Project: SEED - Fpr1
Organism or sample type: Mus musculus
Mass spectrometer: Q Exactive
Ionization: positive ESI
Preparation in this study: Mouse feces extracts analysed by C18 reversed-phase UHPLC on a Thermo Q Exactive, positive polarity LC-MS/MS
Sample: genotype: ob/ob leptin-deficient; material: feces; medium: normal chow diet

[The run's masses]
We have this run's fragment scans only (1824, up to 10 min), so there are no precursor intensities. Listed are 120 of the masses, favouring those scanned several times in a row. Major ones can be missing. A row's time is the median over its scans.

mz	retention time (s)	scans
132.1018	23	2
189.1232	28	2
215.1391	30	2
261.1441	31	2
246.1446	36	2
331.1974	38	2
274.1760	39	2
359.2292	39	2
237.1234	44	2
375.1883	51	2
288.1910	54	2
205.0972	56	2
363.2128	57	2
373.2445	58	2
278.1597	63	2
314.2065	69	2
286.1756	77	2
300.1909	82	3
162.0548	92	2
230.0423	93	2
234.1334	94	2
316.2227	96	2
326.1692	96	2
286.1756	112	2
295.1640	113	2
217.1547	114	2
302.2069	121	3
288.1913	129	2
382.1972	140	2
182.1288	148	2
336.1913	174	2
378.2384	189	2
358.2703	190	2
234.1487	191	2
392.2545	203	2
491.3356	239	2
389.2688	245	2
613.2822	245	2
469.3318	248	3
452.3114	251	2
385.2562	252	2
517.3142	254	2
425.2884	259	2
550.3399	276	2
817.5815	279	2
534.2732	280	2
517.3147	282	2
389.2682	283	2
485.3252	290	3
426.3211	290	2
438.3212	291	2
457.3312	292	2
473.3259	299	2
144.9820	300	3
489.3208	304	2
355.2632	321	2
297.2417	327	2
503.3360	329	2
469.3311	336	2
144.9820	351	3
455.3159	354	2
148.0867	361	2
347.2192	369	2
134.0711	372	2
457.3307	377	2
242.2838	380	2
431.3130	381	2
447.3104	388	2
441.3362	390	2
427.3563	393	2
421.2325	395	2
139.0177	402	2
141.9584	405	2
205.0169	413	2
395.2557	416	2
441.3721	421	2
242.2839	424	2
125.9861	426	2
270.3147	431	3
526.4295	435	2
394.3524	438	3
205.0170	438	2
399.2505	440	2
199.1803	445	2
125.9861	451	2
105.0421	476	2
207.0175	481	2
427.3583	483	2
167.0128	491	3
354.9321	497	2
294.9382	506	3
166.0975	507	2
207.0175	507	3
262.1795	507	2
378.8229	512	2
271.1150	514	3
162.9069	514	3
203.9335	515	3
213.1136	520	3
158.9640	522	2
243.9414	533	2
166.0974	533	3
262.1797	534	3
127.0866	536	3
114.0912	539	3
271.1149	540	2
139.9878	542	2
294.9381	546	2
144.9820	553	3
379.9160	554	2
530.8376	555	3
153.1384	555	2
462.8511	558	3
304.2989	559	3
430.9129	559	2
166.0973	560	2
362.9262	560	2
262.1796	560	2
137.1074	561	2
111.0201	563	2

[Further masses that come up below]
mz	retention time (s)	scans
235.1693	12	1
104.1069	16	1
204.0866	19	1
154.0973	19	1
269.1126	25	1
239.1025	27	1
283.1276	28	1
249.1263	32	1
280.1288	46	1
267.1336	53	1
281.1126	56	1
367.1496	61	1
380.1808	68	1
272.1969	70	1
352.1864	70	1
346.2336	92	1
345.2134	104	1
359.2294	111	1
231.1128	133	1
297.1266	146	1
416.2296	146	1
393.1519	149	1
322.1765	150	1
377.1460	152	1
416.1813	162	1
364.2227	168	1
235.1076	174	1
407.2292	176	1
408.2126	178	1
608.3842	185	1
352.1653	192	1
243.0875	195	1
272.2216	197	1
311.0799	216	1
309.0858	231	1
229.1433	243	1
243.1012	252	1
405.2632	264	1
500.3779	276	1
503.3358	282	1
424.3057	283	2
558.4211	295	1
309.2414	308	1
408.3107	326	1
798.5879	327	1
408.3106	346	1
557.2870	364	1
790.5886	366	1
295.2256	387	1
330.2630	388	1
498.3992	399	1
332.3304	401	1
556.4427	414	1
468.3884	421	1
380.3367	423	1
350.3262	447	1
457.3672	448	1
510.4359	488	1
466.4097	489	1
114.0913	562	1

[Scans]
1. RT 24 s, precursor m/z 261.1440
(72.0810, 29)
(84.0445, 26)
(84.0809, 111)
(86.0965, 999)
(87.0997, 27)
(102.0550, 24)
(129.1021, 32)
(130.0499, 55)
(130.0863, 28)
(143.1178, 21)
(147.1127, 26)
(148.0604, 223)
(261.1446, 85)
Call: Leu-Glu, C11H20N2O5, [M+H]+, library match (level 2). SMILES CC(C)CC(N)C(=O)NC(CCC(=O)O)C(=O)O Isomers are not excluded. Compound class: Carboxylic acids and derivatives.
Peak formulas, by exact mass: 72.0810 C4H10N+; 84.0445 C4H6NO+; 84.0809 C5H10N+; 86.0965 C5H12N+; 102.0550 C4H8NO2+; 129.1021 C6H13N2O+; 130.0499 C5H8NO3+; 130.0863 C6H12NO2+; 143.1178 C7H15N2O+; 147.1127 C6H15N2O2+; 148.0604 C5H10NO4+; 261.1446 C11H21N2O5+ precursor

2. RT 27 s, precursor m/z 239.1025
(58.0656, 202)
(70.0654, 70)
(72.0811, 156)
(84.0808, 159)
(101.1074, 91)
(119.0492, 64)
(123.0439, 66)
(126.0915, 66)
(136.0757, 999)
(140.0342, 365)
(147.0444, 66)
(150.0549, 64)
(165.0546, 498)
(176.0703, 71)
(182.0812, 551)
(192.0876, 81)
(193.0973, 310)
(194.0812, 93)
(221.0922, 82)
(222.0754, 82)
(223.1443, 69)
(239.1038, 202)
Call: C11H14N2O4, [M+H]+: Gly-Tyr or an isomer (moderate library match). NCC(=O)NC(Cc1ccc(O)cc1)C(=O)O.
Peak formulas, by exact mass: 70.0654 C4H8N+; 72.0811 C4H10N+; 84.0808 C5H10N+; 119.0492 C8H7O+; 123.0439 C7H7O2+; 136.0757 C8H10NO+; 140.0342 C6H6NO3+; 147.0444 C9H7O2+; 165.0546 C9H9O3+; 182.0812 C9H12NO3+; 193.0973 C10H13N2O2+; 194.0812 C10H12NO3+; 221.0922 C11H13N2O3+; 222.0754 C11H12NO4+; 239.1038 C11H15N2O4+ precursor

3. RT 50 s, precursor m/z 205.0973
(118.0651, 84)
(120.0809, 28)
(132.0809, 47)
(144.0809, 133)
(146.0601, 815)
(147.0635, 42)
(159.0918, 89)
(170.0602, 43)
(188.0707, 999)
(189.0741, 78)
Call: [M+H]+, C11H12N2O2, C(N)(Cc1c[nH]c2ccccc12)C(=O)O, Tryptophan [level 2] Could also be O=C(O)CNCc1c[nH]c2ccccc12. Belongs to Organoheterocyclic compounds / Indoles and derivatives.
Peak formulas, by exact mass: 118.0651 C8H8N+; 132.0809 C9H10N+; 144.0809 C10H10N+; 146.0601 C9H8NO+; 159.0918 C10H11N2+; 170.0602 C11H8NO+; 188.0707 C11H10NO2+

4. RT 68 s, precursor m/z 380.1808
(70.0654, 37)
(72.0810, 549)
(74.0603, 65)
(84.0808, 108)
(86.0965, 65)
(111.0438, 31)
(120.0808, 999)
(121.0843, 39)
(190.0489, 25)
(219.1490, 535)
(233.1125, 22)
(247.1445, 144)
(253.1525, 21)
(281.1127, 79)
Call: Tentatively Val-Phe-Asp, CC(C)C(N)C(=O)NC(Cc1ccccc1)C(=O)NC(CC(=O)O)C(=O)O or a related isomer (C18H25N3O6, [M+H]+). Estimated probability 0.63.
Peak formulas, by exact mass: 72.0810 C4H10N+; 74.0603 C3H8NO+; 84.0808 C5H10N+; 86.0965 C5H12N+; 120.0808 C8H10N+; 219.1490 C13H19N2O+; 247.1445 C14H19N2O2+; 281.1127 C13H17N2O5+

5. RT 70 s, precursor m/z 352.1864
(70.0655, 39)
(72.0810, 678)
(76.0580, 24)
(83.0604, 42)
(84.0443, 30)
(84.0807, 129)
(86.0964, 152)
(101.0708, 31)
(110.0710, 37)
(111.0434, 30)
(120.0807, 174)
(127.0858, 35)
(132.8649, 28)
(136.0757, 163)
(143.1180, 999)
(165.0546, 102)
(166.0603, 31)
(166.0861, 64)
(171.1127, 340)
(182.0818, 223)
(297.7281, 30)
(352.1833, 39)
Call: Tentatively Ala-Val-Tyr, CC(N)C(=O)NC(C(=O)NC(Cc1ccc(O)cc1)C(=O)O)C(C)C or a related isomer (C17H25N3O5, [M+H]+). Estimated probability 0.50. Class: Polypeptides.
Peak formulas, by exact mass: 72.0810 C4H10N+; 83.0604 C4H7N2+; 84.0807 C5H10N+; 86.0964 C5H12N+; 120.0807 C8H10N+; 136.0757 C8H10NO+; 143.1180 C7H15N2O+; 165.0546 C9H9O3+; 166.0861 C9H12NO2+; 171.1127 C8H15N2O2+; 182.0818 C9H12NO3+; 352.1833 C17H26N3O5+ precursor

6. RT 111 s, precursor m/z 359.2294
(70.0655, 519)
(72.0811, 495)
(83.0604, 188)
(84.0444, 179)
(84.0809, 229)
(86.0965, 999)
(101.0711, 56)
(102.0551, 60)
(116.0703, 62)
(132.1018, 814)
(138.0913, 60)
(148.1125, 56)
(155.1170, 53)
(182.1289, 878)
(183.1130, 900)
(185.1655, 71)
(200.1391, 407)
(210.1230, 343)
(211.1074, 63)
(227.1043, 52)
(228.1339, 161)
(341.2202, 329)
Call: Tentatively Gln-Val-Leu, CC(C)CC(NC(=O)C(NC(=O)C(N)CCC(N)=O)C(C)C)C(=O)O or a related isomer (C16H30N4O5, [M+H]+). Estimated probability 0.51.
Chance of each structure for C16H30N4O5 [M+H]+: Gln-Val-Leu, CC(C)CC(NC(=O)C(NC(=O)C(N)CCC(N)=O)C(C)C)C(=O)O: 0.33; Gln-Val-Ile, CCC(C)C(NC(=O)C(NC(=O)C(N)CCC(N)=O)C(C)C)C(=O)O: 0.12; not listed: 0.55
Peak formulas, by exact mass: 70.0655 C4H8N+; 72.0811 C4H10N+; 83.0604 C4H7N2+; 84.0444 C4H6NO+; 84.0809 C5H10N+; 86.0965 C5H12N+; 101.0711 C4H9N2O+; 102.0551 C4H8NO2+; 116.0703 C5H10NO2+; 132.1018 C6H14NO2+; 138.0913 C8H12NO+; 148.1125 C10H14N+; 155.1170 C8H15N2O+; 182.1289 C9H16N3O+; 183.1130 C9H15N2O2+; 185.1655 C10H21N2O+; 200.1391 C9H18N3O2+; 210.1230 C10H16N3O2+; 211.1074 C10H15N2O3+; 228.1339 C10H18N3O3+

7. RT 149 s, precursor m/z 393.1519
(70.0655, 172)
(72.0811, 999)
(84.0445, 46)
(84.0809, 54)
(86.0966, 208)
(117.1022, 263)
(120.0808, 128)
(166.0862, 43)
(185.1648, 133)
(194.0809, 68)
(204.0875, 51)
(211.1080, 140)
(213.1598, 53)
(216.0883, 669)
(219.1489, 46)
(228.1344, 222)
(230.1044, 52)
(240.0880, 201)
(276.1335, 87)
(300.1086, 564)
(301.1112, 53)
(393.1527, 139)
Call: [M+H]+ of C16H20N6O6; best candidate, uncertain: COC(=O)NC(C(=O)OC)C(O)Cc1c(C)nc2n(C)c3nc[nH]c3c(=O)n12. Estimated probability 0.59. Class: Carboxylic acids and derivatives. This scan alone may not settle the call.
Chance of each structure for C16H20N6O6 [M+H]+: COC(=O)NC(C(=O)OC)C(O)Cc1c(C)nc2n(C)c3nc[nH]c3c(=O)n12: 0.59; not listed: 0.41
Peak formulas, by exact mass: 70.0655 C4H8N+; 72.0811 C4H10N+; 84.0445 C4H6NO+; 84.0809 C5H10N+; 86.0966 C5H12N+; 117.1022 C5H13N2O+; 120.0808 C8H10N+; 166.0862 C9H12NO2+; 194.0809 C10H12NO3+; 211.1080 C10H15N2O3+; 216.0883 C10H10N5O+; 219.1489 C13H19N2O+; 228.1344 C10H18N3O3+; 230.1044 C11H12N5O+; 240.0880 C12H10N5O+; 276.1335 C14H18N3O3+; 300.1086 C14H14N5O3+; 393.1527 C16H21N6O6+ precursor

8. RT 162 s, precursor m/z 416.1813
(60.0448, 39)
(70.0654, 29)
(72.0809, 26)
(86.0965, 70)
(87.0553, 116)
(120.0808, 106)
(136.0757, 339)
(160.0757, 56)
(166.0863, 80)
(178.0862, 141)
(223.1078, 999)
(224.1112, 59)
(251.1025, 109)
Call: [M+H]+ of C21H25N3O6; probably Ser-Tyr-Phe, NC(CO)C(=O)NC(Cc1ccc(O)cc1)C(=O)NC(Cc1ccccc1)C(=O)O or a near isomer. Estimated probability 0.72.
Peak formulas, by exact mass: 86.0965 C5H12N+; 87.0553 C3H7N2O+; 120.0808 C8H10N+; 136.0757 C8H10NO+; 160.0757 C10H10NO+; 166.0863 C9H12NO2+; 178.0862 C10H12NO2+; 223.1078 C11H15N2O3+; 251.1025 C12H15N2O4+

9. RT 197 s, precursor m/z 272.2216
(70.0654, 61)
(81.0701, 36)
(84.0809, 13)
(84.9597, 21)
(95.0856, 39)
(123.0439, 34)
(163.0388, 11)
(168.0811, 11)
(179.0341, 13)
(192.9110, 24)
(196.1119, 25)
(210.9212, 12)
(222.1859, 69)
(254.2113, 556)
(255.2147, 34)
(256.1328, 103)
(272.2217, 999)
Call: Tentatively COC(=O)CCCCCCCC1CCC(O)C(C)N1 or a related isomer (C15H29NO3, [M+H]+). Estimated probability 0.51.
Chance of each structure for C15H29NO3 [M+H]+: COC(=O)CCCCCCCC1CCC(O)C(C)N1: 0.41; not listed: 0.59
Peak formulas, by exact mass: 70.0654 C4H8N+; 81.0701 C6H9+; 95.0856 C7H11+; 123.0439 C7H7O2+; 222.1859 C14H24NO+; 254.2113 C15H28NO2+; 272.2217 C15H30NO3+ precursor

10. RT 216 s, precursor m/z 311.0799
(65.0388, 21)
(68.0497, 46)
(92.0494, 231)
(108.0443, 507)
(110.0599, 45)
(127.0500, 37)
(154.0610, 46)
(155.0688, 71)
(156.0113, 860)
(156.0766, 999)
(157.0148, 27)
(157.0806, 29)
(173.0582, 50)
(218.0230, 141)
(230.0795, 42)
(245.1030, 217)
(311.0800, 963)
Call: Putatively Sulfadimethoxine (C12H14N4O4S, [M+H]+): COc1cc(NS(=O)(=O)c2ccc(N)cc2)nc(OC)n1 Alternative with the same formula: Sulfadoxine (COc1ncnc(NS(=O)(=O)c2ccc(N)cc2)c1OC).
Peak formulas, by exact mass: 65.0388 C5H5+; 68.0497 C4H6N+; 92.0494 C6H6N+; 108.0443 C6H6NO+; 110.0599 C6H8NO+; 127.0500 C5H7N2O2+; 154.0610 C6H8N3O2+; 156.0113 C6H6NO2S+; 156.0766 C6H10N3O2+; 218.0230 C6H8N3O4S+; 245.1030 C12H13N4O2+; 311.0800 C12H15N4O4S+ precursor

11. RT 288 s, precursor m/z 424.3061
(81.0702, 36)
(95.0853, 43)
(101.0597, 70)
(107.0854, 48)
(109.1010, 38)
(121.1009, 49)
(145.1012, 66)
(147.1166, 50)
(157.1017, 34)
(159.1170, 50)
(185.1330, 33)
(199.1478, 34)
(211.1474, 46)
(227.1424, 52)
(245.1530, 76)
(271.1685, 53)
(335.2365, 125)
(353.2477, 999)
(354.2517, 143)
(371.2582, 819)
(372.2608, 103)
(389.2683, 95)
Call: [M+NH4]+ of C24H38O5; probably 3-Dehydrocholic acid, CC(CCC(=O)O)C1CCC2C3C(O)CC4CC(=O)CCC4(C)C3CC(O)C12C or a near isomer. Estimated probability 0.86. Class: Steroids and steroid derivatives.
Chance of each structure for C24H38O5 [M+NH4]+: 3-Dehydrocholic acid, CC(CCC(=O)O)C1CCC2C3C(O)CC4CC(=O)CCC4(C)C3CC(O)C12C: 0.38; not listed: 0.62
Peak formulas, by exact mass: 95.0853 C7H11+; 101.0597 C5H9O2+; 107.0854 C8H11+; 121.1009 C9H13+; 145.1012 C11H13+; 147.1166 C11H15+; 159.1170 C12H15+; 211.1474 C16H19+; 227.1424 C16H19O+; 335.2365 C24H31O+; 353.2477 C24H33O2+; 371.2582 C24H35O3+; 389.2683 C24H37O4+

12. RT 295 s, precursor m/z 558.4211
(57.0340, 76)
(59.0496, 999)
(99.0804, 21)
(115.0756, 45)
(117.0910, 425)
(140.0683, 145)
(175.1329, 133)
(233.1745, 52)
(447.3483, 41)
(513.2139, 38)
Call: C27H56O10, seen as [M+NH4]+; assigned to PPG (9), CC(O)COC(C)COC(C)COC(C)COC(C)COC(C)COC(C)COC(C)COC(C)CO. Estimated probability 0.96. Class: Organooxygen compounds.
Chance of each structure for C27H56O10 [M+NH4]+: PPG (9), CC(O)COC(C)COC(C)COC(C)COC(C)COC(C)COC(C)COC(C)COC(C)CO: 0.96; not listed: 0.04
Peak formulas, by exact mass: 57.0340 C3H5O+; 59.0496 C3H7O+; 115.0756 C6H11O2+; 117.0910 C6H13O2+; 175.1329 C9H19O3+; 233.1745 C12H25O4+

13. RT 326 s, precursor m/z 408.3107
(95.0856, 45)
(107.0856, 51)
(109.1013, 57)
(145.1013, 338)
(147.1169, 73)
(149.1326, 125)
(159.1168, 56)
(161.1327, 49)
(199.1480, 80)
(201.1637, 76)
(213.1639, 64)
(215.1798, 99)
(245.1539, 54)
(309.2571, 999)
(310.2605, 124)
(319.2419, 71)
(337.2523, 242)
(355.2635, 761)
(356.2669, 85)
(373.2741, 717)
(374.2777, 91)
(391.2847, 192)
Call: Tentative: 12-Ketolithocholic acid (C24H38O4, [M+NH4]+), C(CC(=O)O)C(C)C1CCC2C3CCC4CC(O)CCC4(C)C3CC(=O)C12C, or a close isomer.
Peak formulas, by exact mass: 95.0856 C7H11+; 107.0856 C8H11+; 109.1013 C8H13+; 145.1013 C11H13+; 147.1169 C11H15+; 149.1326 C11H17+; 159.1168 C12H15+; 161.1327 C12H17+; 199.1480 C15H19+; 201.1637 C15H21+; 213.1639 C16H21+; 215.1798 C16H23+; 309.2571 C23H33+; 337.2523 C24H33O+; 355.2635 C24H35O2+; 373.2741 C24H37O3+; 391.2847 C24H39O4+

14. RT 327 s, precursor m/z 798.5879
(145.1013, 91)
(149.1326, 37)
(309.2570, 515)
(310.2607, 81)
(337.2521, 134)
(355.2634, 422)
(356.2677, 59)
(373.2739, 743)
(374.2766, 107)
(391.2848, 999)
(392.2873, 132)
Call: Comes out with scan 13, and together they fit one molecule, C24H38O4, as [M+NH4]+ there and [2M+NH4]+ here. [2M+NH4]+ of C24H38O4; probably 12-Ketolithocholic acid, CC(CCC(=O)O)C1CCC2C3CCC4CC(O)CCC4(C)C3CC(=O)C12C or a near isomer. Estimated probability 0.77. Class: Steroids and steroid derivatives. This ion alone may not settle the call.
Peak formulas, by exact mass: 145.1013 C11H13+; 309.2570 C23H33+; 337.2521 C24H33O+; 355.2634 C24H35O2+; 373.2739 C24H37O3+; 391.2848 C24H39O4+

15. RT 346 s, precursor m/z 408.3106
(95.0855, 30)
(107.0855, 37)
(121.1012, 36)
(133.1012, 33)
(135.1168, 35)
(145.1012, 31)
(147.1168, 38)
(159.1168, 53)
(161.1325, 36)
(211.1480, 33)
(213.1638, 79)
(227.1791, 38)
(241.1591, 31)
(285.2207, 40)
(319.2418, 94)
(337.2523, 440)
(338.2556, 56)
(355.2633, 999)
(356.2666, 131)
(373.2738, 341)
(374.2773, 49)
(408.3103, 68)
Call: Tentatively 7alpha-hydroxy-3-oxo-5beta-cholan-24-oate, CC(CCC(=O)O)C1CCC2C3C(O)CC4CC(=O)CCC4(C)C3CCC12C or a related isomer (C24H38O4, [M+NH4]+). Estimated probability 0.68.
Peak formulas, by exact mass: 159.1168 C12H15+; 213.1638 C16H21+; 319.2418 C24H31+; 337.2523 C24H33O+; 355.2633 C24H35O2+; 373.2738 C24H37O3+; 408.3103 C24H42NO4+ precursor

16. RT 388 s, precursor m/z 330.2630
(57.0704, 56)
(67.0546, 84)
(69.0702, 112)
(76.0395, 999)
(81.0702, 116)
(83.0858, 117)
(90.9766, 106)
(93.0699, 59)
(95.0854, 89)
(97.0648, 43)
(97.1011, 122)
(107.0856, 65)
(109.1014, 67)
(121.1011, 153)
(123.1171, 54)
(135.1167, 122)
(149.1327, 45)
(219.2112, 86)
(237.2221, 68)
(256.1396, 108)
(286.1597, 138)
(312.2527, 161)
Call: Level 2: 3-hydroxyhexadecanoyl glycine | C18H35NO4 | [M+H]+ | CCCCCCCCCCCCCC(O)CC(=O)NCC(=O)O Chain isomers are possible.
Peak formulas, by exact mass: 57.0704 C4H9+; 67.0546 C5H7+; 69.0702 C5H9+; 76.0395 C2H6NO2+; 81.0702 C6H9+; 83.0858 C6H11+; 93.0699 C7H9+; 95.0854 C7H11+; 97.0648 C6H9O+; 97.1011 C7H13+; 107.0856 C8H11+; 109.1014 C8H13+; 121.1011 C9H13+; 123.1171 C9H15+; 135.1167 C10H15+; 149.1327 C11H17+; 219.2112 C16H27+; 237.2221 C16H29O+; 312.2527 C18H34NO3+

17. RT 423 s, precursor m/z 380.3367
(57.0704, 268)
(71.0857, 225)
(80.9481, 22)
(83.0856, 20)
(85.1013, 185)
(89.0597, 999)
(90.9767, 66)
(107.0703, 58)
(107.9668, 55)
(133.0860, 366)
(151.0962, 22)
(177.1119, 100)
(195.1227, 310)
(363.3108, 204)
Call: [M+NH4]+ of C20H42O5; probably 3,6,9,12-Tetraoxatetracosan-1-ol, CCCCCCCCCCCCOCCOCCOCCOCCO or a near isomer. Estimated probability 0.80. Class: Organooxygen compounds.
Peak formulas, by exact mass: 57.0704 C4H9+; 71.0857 C5H11+; 85.1013 C6H13+; 107.0703 C4H11O3+; 195.1227 C8H19O5+; 363.3108 C20H43O5+

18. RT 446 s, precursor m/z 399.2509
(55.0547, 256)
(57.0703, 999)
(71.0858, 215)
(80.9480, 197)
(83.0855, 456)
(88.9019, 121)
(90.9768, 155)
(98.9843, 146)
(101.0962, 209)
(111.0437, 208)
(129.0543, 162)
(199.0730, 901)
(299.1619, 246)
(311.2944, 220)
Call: C18H39O7P, seen as [M+H]+; assigned to Tri(butoxyethyl)phosphate, CCCCOCCOP(=O)(OCCOCCCC)OCCOCCCC. Estimated probability 0.92. Class: Organic phosphoric acids and derivatives.
Chance of each structure for C18H39O7P [M+H]+: Tri(butoxyethyl)phosphate, CCCCOCCOP(=O)(OCCOCCCC)OCCOCCCC: 0.92; not listed: 0.08
Peak formulas, by exact mass: 55.0547 C4H7+; 57.0703 C4H9+ from *CCCC; 71.0858 C5H11+; 83.0855 C6H11+; 98.9843 H4O4P+; 101.0962 C6H13O+ from *CCOCCCC; 111.0437 C6H7O2+; 129.0543 C6H9O3+; 199.0730 C6H16O5P+; 299.1619 C12H28O6P+ from *OP(=O)(OCCOCCCC)OCCOCCCC

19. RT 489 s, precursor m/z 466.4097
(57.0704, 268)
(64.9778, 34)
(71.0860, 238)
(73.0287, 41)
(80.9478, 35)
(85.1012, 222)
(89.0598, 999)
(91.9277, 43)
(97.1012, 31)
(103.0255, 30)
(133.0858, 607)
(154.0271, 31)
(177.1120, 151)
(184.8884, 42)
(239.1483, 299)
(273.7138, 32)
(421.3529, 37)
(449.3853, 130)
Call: Tentatively CCCCCCCCCCCCCCCOCCOCCOCCOCCOCCO or a related isomer (C25H52O6, [M+NH4]+). Estimated probability 0.58. Class: Organooxygen compounds.
Peak formulas, by exact mass: 57.0704 C4H9+; 71.0860 C5H11+; 73.0287 C3H5O2+; 85.1012 C6H13+; 239.1483 C10H23O6+; 449.3853 C25H53O6+

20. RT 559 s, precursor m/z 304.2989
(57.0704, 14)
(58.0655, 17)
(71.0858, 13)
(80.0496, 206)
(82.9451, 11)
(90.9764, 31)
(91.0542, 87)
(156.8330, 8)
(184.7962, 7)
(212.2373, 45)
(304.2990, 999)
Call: Tentatively Benzododecinium, CCCCCCCCCCCC[N+](C)(C)Cc1ccccc1 or a related isomer (C21H38N, [M]+). Estimated probability 0.54.
Peak formulas, by exact mass: 57.0704 C4H9+; 58.0655 C3H8N+; 71.0858 C5H11+; 80.0496 C5H6N+; 91.0542 C7H7+; 212.2373 C14H30N+; 304.2990 C21H38N+ precursor

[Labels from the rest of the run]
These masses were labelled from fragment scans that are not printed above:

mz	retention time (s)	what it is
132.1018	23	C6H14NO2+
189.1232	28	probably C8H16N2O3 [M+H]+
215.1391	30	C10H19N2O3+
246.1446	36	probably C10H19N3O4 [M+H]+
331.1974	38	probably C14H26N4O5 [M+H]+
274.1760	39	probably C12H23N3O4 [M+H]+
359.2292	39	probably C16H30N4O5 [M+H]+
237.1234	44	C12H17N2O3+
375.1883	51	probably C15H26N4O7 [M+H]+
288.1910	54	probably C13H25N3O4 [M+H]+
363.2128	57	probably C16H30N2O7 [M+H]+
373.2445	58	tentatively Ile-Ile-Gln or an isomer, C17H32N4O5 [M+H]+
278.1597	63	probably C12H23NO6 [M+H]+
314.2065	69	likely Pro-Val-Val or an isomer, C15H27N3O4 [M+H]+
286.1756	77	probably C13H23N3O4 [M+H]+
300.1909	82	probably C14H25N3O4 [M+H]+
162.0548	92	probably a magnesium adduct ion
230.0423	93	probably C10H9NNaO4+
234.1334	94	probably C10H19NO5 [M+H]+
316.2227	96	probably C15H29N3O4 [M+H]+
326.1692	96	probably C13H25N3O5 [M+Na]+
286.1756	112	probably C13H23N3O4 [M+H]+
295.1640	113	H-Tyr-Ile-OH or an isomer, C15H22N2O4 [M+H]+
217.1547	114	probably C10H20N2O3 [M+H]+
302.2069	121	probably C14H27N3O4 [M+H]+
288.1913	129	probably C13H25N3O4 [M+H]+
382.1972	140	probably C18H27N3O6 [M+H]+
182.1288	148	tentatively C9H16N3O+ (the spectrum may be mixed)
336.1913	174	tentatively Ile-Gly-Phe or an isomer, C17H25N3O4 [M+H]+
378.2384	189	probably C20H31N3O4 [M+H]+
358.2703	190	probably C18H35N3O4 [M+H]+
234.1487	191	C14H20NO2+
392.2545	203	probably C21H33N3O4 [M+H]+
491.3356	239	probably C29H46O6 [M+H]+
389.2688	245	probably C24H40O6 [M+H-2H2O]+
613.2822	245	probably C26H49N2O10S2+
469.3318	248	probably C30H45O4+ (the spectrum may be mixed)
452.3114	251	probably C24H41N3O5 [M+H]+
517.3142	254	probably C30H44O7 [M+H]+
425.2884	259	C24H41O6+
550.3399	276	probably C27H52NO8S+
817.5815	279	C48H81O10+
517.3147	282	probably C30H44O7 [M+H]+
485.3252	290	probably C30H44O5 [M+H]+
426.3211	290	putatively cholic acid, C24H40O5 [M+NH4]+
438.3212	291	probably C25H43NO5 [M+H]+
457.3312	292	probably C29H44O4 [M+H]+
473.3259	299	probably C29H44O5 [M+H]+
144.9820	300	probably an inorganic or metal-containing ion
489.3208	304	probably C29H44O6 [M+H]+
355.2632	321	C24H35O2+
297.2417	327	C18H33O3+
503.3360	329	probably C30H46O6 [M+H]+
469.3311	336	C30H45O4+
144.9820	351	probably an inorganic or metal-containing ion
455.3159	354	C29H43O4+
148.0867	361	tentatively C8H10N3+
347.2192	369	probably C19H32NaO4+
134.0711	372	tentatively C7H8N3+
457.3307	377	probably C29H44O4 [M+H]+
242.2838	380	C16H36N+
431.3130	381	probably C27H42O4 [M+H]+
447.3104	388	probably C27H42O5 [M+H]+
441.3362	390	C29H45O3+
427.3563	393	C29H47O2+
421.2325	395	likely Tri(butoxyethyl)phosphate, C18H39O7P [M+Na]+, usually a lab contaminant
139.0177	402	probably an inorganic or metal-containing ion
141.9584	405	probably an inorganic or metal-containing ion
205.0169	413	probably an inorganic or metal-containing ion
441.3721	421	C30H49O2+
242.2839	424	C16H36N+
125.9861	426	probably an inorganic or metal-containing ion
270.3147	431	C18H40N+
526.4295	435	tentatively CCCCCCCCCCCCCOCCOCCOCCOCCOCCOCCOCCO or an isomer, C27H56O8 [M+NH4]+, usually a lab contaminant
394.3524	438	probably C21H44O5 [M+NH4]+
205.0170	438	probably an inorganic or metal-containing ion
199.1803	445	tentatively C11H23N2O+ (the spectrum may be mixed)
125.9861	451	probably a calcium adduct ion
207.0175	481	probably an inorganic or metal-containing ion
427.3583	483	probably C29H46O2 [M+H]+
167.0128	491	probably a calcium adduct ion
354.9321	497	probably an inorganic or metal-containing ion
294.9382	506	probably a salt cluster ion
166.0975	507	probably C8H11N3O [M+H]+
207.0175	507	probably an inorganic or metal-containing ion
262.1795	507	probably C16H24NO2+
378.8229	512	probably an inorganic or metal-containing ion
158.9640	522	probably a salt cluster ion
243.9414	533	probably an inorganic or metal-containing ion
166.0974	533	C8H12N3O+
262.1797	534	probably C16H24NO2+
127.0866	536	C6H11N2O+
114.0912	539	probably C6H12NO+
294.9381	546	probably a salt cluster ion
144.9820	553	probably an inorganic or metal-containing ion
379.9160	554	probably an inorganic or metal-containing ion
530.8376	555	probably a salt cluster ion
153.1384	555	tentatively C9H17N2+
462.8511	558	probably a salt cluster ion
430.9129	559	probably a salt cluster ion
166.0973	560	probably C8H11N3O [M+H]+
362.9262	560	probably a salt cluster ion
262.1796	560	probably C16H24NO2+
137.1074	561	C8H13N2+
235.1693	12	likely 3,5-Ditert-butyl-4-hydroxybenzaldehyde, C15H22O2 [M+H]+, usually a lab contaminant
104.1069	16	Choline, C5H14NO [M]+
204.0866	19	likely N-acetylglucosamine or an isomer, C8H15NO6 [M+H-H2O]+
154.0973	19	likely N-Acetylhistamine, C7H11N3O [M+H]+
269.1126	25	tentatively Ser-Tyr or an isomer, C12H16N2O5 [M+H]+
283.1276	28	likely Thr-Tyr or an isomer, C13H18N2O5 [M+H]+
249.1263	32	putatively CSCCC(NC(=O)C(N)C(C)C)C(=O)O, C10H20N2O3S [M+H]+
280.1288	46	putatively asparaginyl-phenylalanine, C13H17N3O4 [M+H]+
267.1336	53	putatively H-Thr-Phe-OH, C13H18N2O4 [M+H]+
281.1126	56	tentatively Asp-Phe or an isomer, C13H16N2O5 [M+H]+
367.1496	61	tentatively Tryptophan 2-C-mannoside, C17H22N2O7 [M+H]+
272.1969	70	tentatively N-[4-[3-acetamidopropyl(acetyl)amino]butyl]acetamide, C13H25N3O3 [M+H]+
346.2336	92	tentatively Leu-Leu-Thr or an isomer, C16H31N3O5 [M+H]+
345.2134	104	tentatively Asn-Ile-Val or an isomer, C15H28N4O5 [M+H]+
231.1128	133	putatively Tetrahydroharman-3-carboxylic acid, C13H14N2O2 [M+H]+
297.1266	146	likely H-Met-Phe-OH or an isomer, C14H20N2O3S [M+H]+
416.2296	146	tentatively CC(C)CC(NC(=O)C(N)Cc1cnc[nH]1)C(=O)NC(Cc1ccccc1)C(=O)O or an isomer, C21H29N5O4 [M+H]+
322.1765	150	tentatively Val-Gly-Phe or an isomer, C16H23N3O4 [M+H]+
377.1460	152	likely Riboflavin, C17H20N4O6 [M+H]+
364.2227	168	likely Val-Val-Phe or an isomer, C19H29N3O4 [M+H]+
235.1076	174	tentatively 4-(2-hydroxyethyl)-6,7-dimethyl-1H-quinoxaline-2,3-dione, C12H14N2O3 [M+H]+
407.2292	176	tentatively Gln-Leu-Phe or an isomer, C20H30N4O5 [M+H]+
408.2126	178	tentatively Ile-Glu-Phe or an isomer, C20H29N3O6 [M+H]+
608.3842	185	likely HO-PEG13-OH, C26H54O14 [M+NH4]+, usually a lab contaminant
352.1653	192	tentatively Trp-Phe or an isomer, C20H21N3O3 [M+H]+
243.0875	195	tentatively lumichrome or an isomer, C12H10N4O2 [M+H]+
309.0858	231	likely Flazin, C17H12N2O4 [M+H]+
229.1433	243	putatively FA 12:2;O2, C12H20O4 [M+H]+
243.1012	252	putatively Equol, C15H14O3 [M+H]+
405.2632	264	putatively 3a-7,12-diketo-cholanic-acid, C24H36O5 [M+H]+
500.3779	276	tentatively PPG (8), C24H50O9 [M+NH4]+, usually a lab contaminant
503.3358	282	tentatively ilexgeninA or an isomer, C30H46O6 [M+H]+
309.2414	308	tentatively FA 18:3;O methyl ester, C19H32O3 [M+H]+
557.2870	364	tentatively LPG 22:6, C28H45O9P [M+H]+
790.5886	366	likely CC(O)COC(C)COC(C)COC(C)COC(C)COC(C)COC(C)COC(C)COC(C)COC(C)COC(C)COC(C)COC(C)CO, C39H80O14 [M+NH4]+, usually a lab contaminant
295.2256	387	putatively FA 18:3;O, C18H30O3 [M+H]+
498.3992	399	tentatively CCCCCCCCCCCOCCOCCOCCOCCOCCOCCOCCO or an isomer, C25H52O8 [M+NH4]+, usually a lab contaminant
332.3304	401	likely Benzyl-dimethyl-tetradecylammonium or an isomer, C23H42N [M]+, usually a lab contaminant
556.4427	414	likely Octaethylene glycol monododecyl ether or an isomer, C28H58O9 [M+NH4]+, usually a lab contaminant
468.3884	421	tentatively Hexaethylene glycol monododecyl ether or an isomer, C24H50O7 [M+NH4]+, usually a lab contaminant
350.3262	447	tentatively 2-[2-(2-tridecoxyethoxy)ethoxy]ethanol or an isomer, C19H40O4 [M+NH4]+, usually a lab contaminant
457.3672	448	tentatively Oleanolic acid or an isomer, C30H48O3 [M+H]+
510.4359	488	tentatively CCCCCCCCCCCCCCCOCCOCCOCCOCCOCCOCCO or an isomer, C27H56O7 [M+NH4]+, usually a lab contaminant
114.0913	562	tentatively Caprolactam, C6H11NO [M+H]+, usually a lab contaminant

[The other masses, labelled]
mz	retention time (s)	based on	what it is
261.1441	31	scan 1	putatively Leu-Glu or an isomer, C11H20N2O5 [M+H]+
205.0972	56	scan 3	putatively Tryptophan or an isomer, C11H12N2O2 [M+H]+
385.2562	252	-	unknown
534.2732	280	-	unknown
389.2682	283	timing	probably [M+H-H2O]+ of the molecule that gives 424.3057 (likely 3-Dehydrocholic acid or an isomer)
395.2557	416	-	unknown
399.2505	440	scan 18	Tri(butoxyethyl)phosphate, C18H39O7P [M+H]+, usually a lab contaminant
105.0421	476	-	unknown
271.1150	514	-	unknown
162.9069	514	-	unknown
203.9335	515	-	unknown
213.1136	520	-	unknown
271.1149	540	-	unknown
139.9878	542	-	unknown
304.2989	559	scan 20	tentatively Benzododecinium or an isomer, C21H38N [M]+, usually a lab contaminant
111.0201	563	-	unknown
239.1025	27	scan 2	tentatively Gly-Tyr or an isomer, C11H14N2O4 [M+H]+
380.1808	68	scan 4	tentatively Val-Phe-Asp or an isomer, C18H25N3O6 [M+H]+
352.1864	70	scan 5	tentatively Ala-Val-Tyr or an isomer, C17H25N3O5 [M+H]+
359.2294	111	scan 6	tentatively Gln-Val-Leu or an isomer, C16H30N4O5 [M+H]+
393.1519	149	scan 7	tentatively COC(=O)NC(C(=O)OC)C(O)Cc1c(C)nc2n(C)c3nc[nH]c3c(=O)n12, C16H20N6O6 [M+H]+
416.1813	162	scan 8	likely Ser-Tyr-Phe or an isomer, C21H25N3O6 [M+H]+
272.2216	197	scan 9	tentatively COC(=O)CCCCCCCC1CCC(O)C(C)N1 or an isomer, C15H29NO3 [M+H]+
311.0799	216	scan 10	putatively Sulfadimethoxine or an isomer, C12H14N4O4S [M+H]+, often an added standard
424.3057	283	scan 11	likely 3-Dehydrocholic acid or an isomer, C24H38O5 [M+NH4]+
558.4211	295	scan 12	PPG (9), C27H56O10 [M+NH4]+, usually a lab contaminant
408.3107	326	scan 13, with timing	probably [M+NH4]+ of the molecule that gives 798.5879 (likely 12-Ketolithocholic acid or an isomer)
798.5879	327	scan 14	likely 12-Ketolithocholic acid or an isomer, C24H38O4 [2M+NH4]+
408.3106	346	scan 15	tentatively 7alpha-hydroxy-3-oxo-5beta-cholan-24-oate or an isomer, C24H38O4 [M+NH4]+
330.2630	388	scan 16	putatively 3-hydroxyhexadecanoyl glycine or an isomer, C18H35NO4 [M+H]+
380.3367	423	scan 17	likely 3,6,9,12-Tetraoxatetracosan-1-ol or an isomer, C20H42O5 [M+NH4]+, usually a lab contaminant
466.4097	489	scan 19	tentatively CCCCCCCCCCCCCCCOCCOCCOCCOCCOCCO or an isomer, C25H52O6 [M+NH4]+, usually a lab contaminant

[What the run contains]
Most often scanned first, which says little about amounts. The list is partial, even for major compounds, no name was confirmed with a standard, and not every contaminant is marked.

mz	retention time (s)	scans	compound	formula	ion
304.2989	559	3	tentatively Benzododecinium or an isomer, usually a lab contaminant	C21H38N	[M]+
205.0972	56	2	putatively Tryptophan or an isomer	C11H12N2O2	[M+H]+
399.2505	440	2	Tri(butoxyethyl)phosphate, usually a lab contaminant	C18H39O7P	[M+H]+
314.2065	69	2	likely Pro-Val-Val or an isomer	C15H27N3O4	[M+H]+
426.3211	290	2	putatively cholic acid	C24H40O5	[M+NH4]+
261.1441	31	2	putatively Leu-Glu or an isomer	C11H20N2O5	[M+H]+
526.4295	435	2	tentatively CCCCCCCCCCCCCOCCOCCOCCOCCOCCOCCOCCO or an isomer, usually a lab contaminant	C27H56O8	[M+NH4]+
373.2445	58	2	tentatively Ile-Ile-Gln or an isomer	C17H32N4O5	[M+H]+
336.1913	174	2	tentatively Ile-Gly-Phe or an isomer	C17H25N3O4	[M+H]+
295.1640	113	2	H-Tyr-Ile-OH or an isomer	C15H22N2O4	[M+H]+
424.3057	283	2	likely 3-Dehydrocholic acid or an isomer	C24H38O5	[M+NH4]+
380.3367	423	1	likely 3,6,9,12-Tetraoxatetracosan-1-ol or an isomer, usually a lab contaminant	C20H42O5	[M+NH4]+
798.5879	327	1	likely 12-Ketolithocholic acid or an isomer	C24H38O4	[2M+NH4]+
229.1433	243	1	putatively FA 12:2;O2	C12H20O4	[M+H]+
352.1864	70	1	tentatively Ala-Val-Tyr or an isomer	C17H25N3O5	[M+H]+
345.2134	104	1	tentatively Asn-Ile-Val or an isomer	C15H28N4O5	[M+H]+
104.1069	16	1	Choline	C5H14NO	[M]+
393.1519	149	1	tentatively COC(=O)NC(C(=O)OC)C(O)Cc1c(C)nc2n(C)c3nc[nH]c3c(=O)n12	C16H20N6O6	[M+H]+
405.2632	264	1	putatively 3a-7,12-diketo-cholanic-acid	C24H36O5	[M+H]+
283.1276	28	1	likely Thr-Tyr or an isomer	C13H18N2O5	[M+H]+
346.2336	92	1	tentatively Leu-Leu-Thr or an isomer	C16H31N3O5	[M+H]+
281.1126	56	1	tentatively Asp-Phe or an isomer	C13H16N2O5	[M+H]+
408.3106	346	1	tentatively 7alpha-hydroxy-3-oxo-5beta-cholan-24-oate or an isomer	C24H38O4	[M+NH4]+
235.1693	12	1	likely 3,5-Ditert-butyl-4-hydroxybenzaldehyde, usually a lab contaminant	C15H22O2	[M+H]+
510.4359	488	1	tentatively CCCCCCCCCCCCCCCOCCOCCOCCOCCOCCOCCO or an isomer, usually a lab contaminant	C27H56O7	[M+NH4]+
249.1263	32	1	putatively CSCCC(NC(=O)C(N)C(C)C)C(=O)O	C10H20N2O3S	[M+H]+
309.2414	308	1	tentatively FA 18:3;O methyl ester	C19H32O3	[M+H]+
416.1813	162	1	likely Ser-Tyr-Phe or an isomer	C21H25N3O6	[M+H]+
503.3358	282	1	tentatively ilexgeninA or an isomer	C30H46O6	[M+H]+
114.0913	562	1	tentatively Caprolactam, usually a lab contaminant	C6H11NO	[M+H]+
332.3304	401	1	likely Benzyl-dimethyl-tetradecylammonium or an isomer, usually a lab contaminant	C23H42N	[M]+
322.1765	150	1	tentatively Val-Gly-Phe or an isomer	C16H23N3O4	[M+H]+
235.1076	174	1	tentatively 4-(2-hydroxyethyl)-6,7-dimethyl-1H-quinoxaline-2,3-dione	C12H14N2O3	[M+H]+
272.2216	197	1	tentatively COC(=O)CCCCCCCC1CCC(O)C(C)N1 or an isomer	C15H29NO3	[M+H]+
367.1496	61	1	tentatively Tryptophan 2-C-mannoside	C17H22N2O7	[M+H]+
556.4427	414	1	likely Octaethylene glycol monododecyl ether or an isomer, usually a lab contaminant	C28H58O9	[M+NH4]+
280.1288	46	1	putatively asparaginyl-phenylalanine	C13H17N3O4	[M+H]+
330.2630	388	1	putatively 3-hydroxyhexadecanoyl glycine or an isomer	C18H35NO4	[M+H]+
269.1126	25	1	tentatively Ser-Tyr or an isomer	C12H16N2O5	[M+H]+
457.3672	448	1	tentatively Oleanolic acid or an isomer	C30H48O3	[M+H]+
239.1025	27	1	tentatively Gly-Tyr or an isomer	C11H14N2O4	[M+H]+
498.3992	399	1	tentatively CCCCCCCCCCCOCCOCCOCCOCCOCCOCCOCCO or an isomer, usually a lab contaminant	C25H52O8	[M+NH4]+
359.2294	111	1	tentatively Gln-Val-Leu or an isomer	C16H30N4O5	[M+H]+
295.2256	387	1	putatively FA 18:3;O	C18H30O3	[M+H]+
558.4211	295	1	PPG (9), usually a lab contaminant	C27H56O10	[M+NH4]+
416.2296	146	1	tentatively CC(C)CC(NC(=O)C(N)Cc1cnc[nH]1)C(=O)NC(Cc1ccccc1)C(=O)O or an isomer	C21H29N5O4	[M+H]+
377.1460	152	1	likely Riboflavin	C17H20N4O6	[M+H]+
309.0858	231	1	likely Flazin	C17H12N2O4	[M+H]+
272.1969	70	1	tentatively N-[4-[3-acetamidopropyl(acetyl)amino]butyl]acetamide	C13H25N3O3	[M+H]+
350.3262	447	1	tentatively 2-[2-(2-tridecoxyethoxy)ethoxy]ethanol or an isomer, usually a lab contaminant	C19H40O4	[M+NH4]+
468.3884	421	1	tentatively Hexaethylene glycol monododecyl ether or an isomer, usually a lab contaminant	C24H50O7	[M+NH4]+
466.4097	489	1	tentatively CCCCCCCCCCCCCCCOCCOCCOCCOCCOCCO or an isomer, usually a lab contaminant	C25H52O6	[M+NH4]+
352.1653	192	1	tentatively Trp-Phe or an isomer	C20H21N3O3	[M+H]+
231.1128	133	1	putatively Tetrahydroharman-3-carboxylic acid	C13H14N2O2	[M+H]+
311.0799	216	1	putatively Sulfadimethoxine or an isomer, often an added standard	C12H14N4O4S	[M+H]+
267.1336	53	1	putatively H-Thr-Phe-OH	C13H18N2O4	[M+H]+
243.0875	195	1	tentatively lumichrome or an isomer	C12H10N4O2	[M+H]+
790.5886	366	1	likely CC(O)COC(C)COC(C)COC(C)COC(C)COC(C)COC(C)COC(C)COC(C)COC(C)COC(C)COC(C)COC(C)CO, usually a lab contaminant	C39H80O14	[M+NH4]+
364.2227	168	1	likely Val-Val-Phe or an isomer	C19H29N3O4	[M+H]+
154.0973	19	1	likely N-Acetylhistamine	C7H11N3O	[M+H]+
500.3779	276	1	tentatively PPG (8), usually a lab contaminant	C24H50O9	[M+NH4]+
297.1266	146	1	likely H-Met-Phe-OH or an isomer	C14H20N2O3S	[M+H]+
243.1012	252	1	putatively Equol	C15H14O3	[M+H]+
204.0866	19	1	likely N-acetylglucosamine or an isomer	C8H15NO6	[M+H-H2O]+
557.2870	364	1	tentatively LPG 22:6	C28H45O9P	[M+H]+
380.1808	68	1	tentatively Val-Phe-Asp or an isomer	C18H25N3O6	[M+H]+
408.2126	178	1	tentatively Ile-Glu-Phe or an isomer	C20H29N3O6	[M+H]+
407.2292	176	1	tentatively Gln-Leu-Phe or an isomer	C20H30N4O5	[M+H]+
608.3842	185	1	likely HO-PEG13-OH, usually a lab contaminant	C26H54O14	[M+NH4]+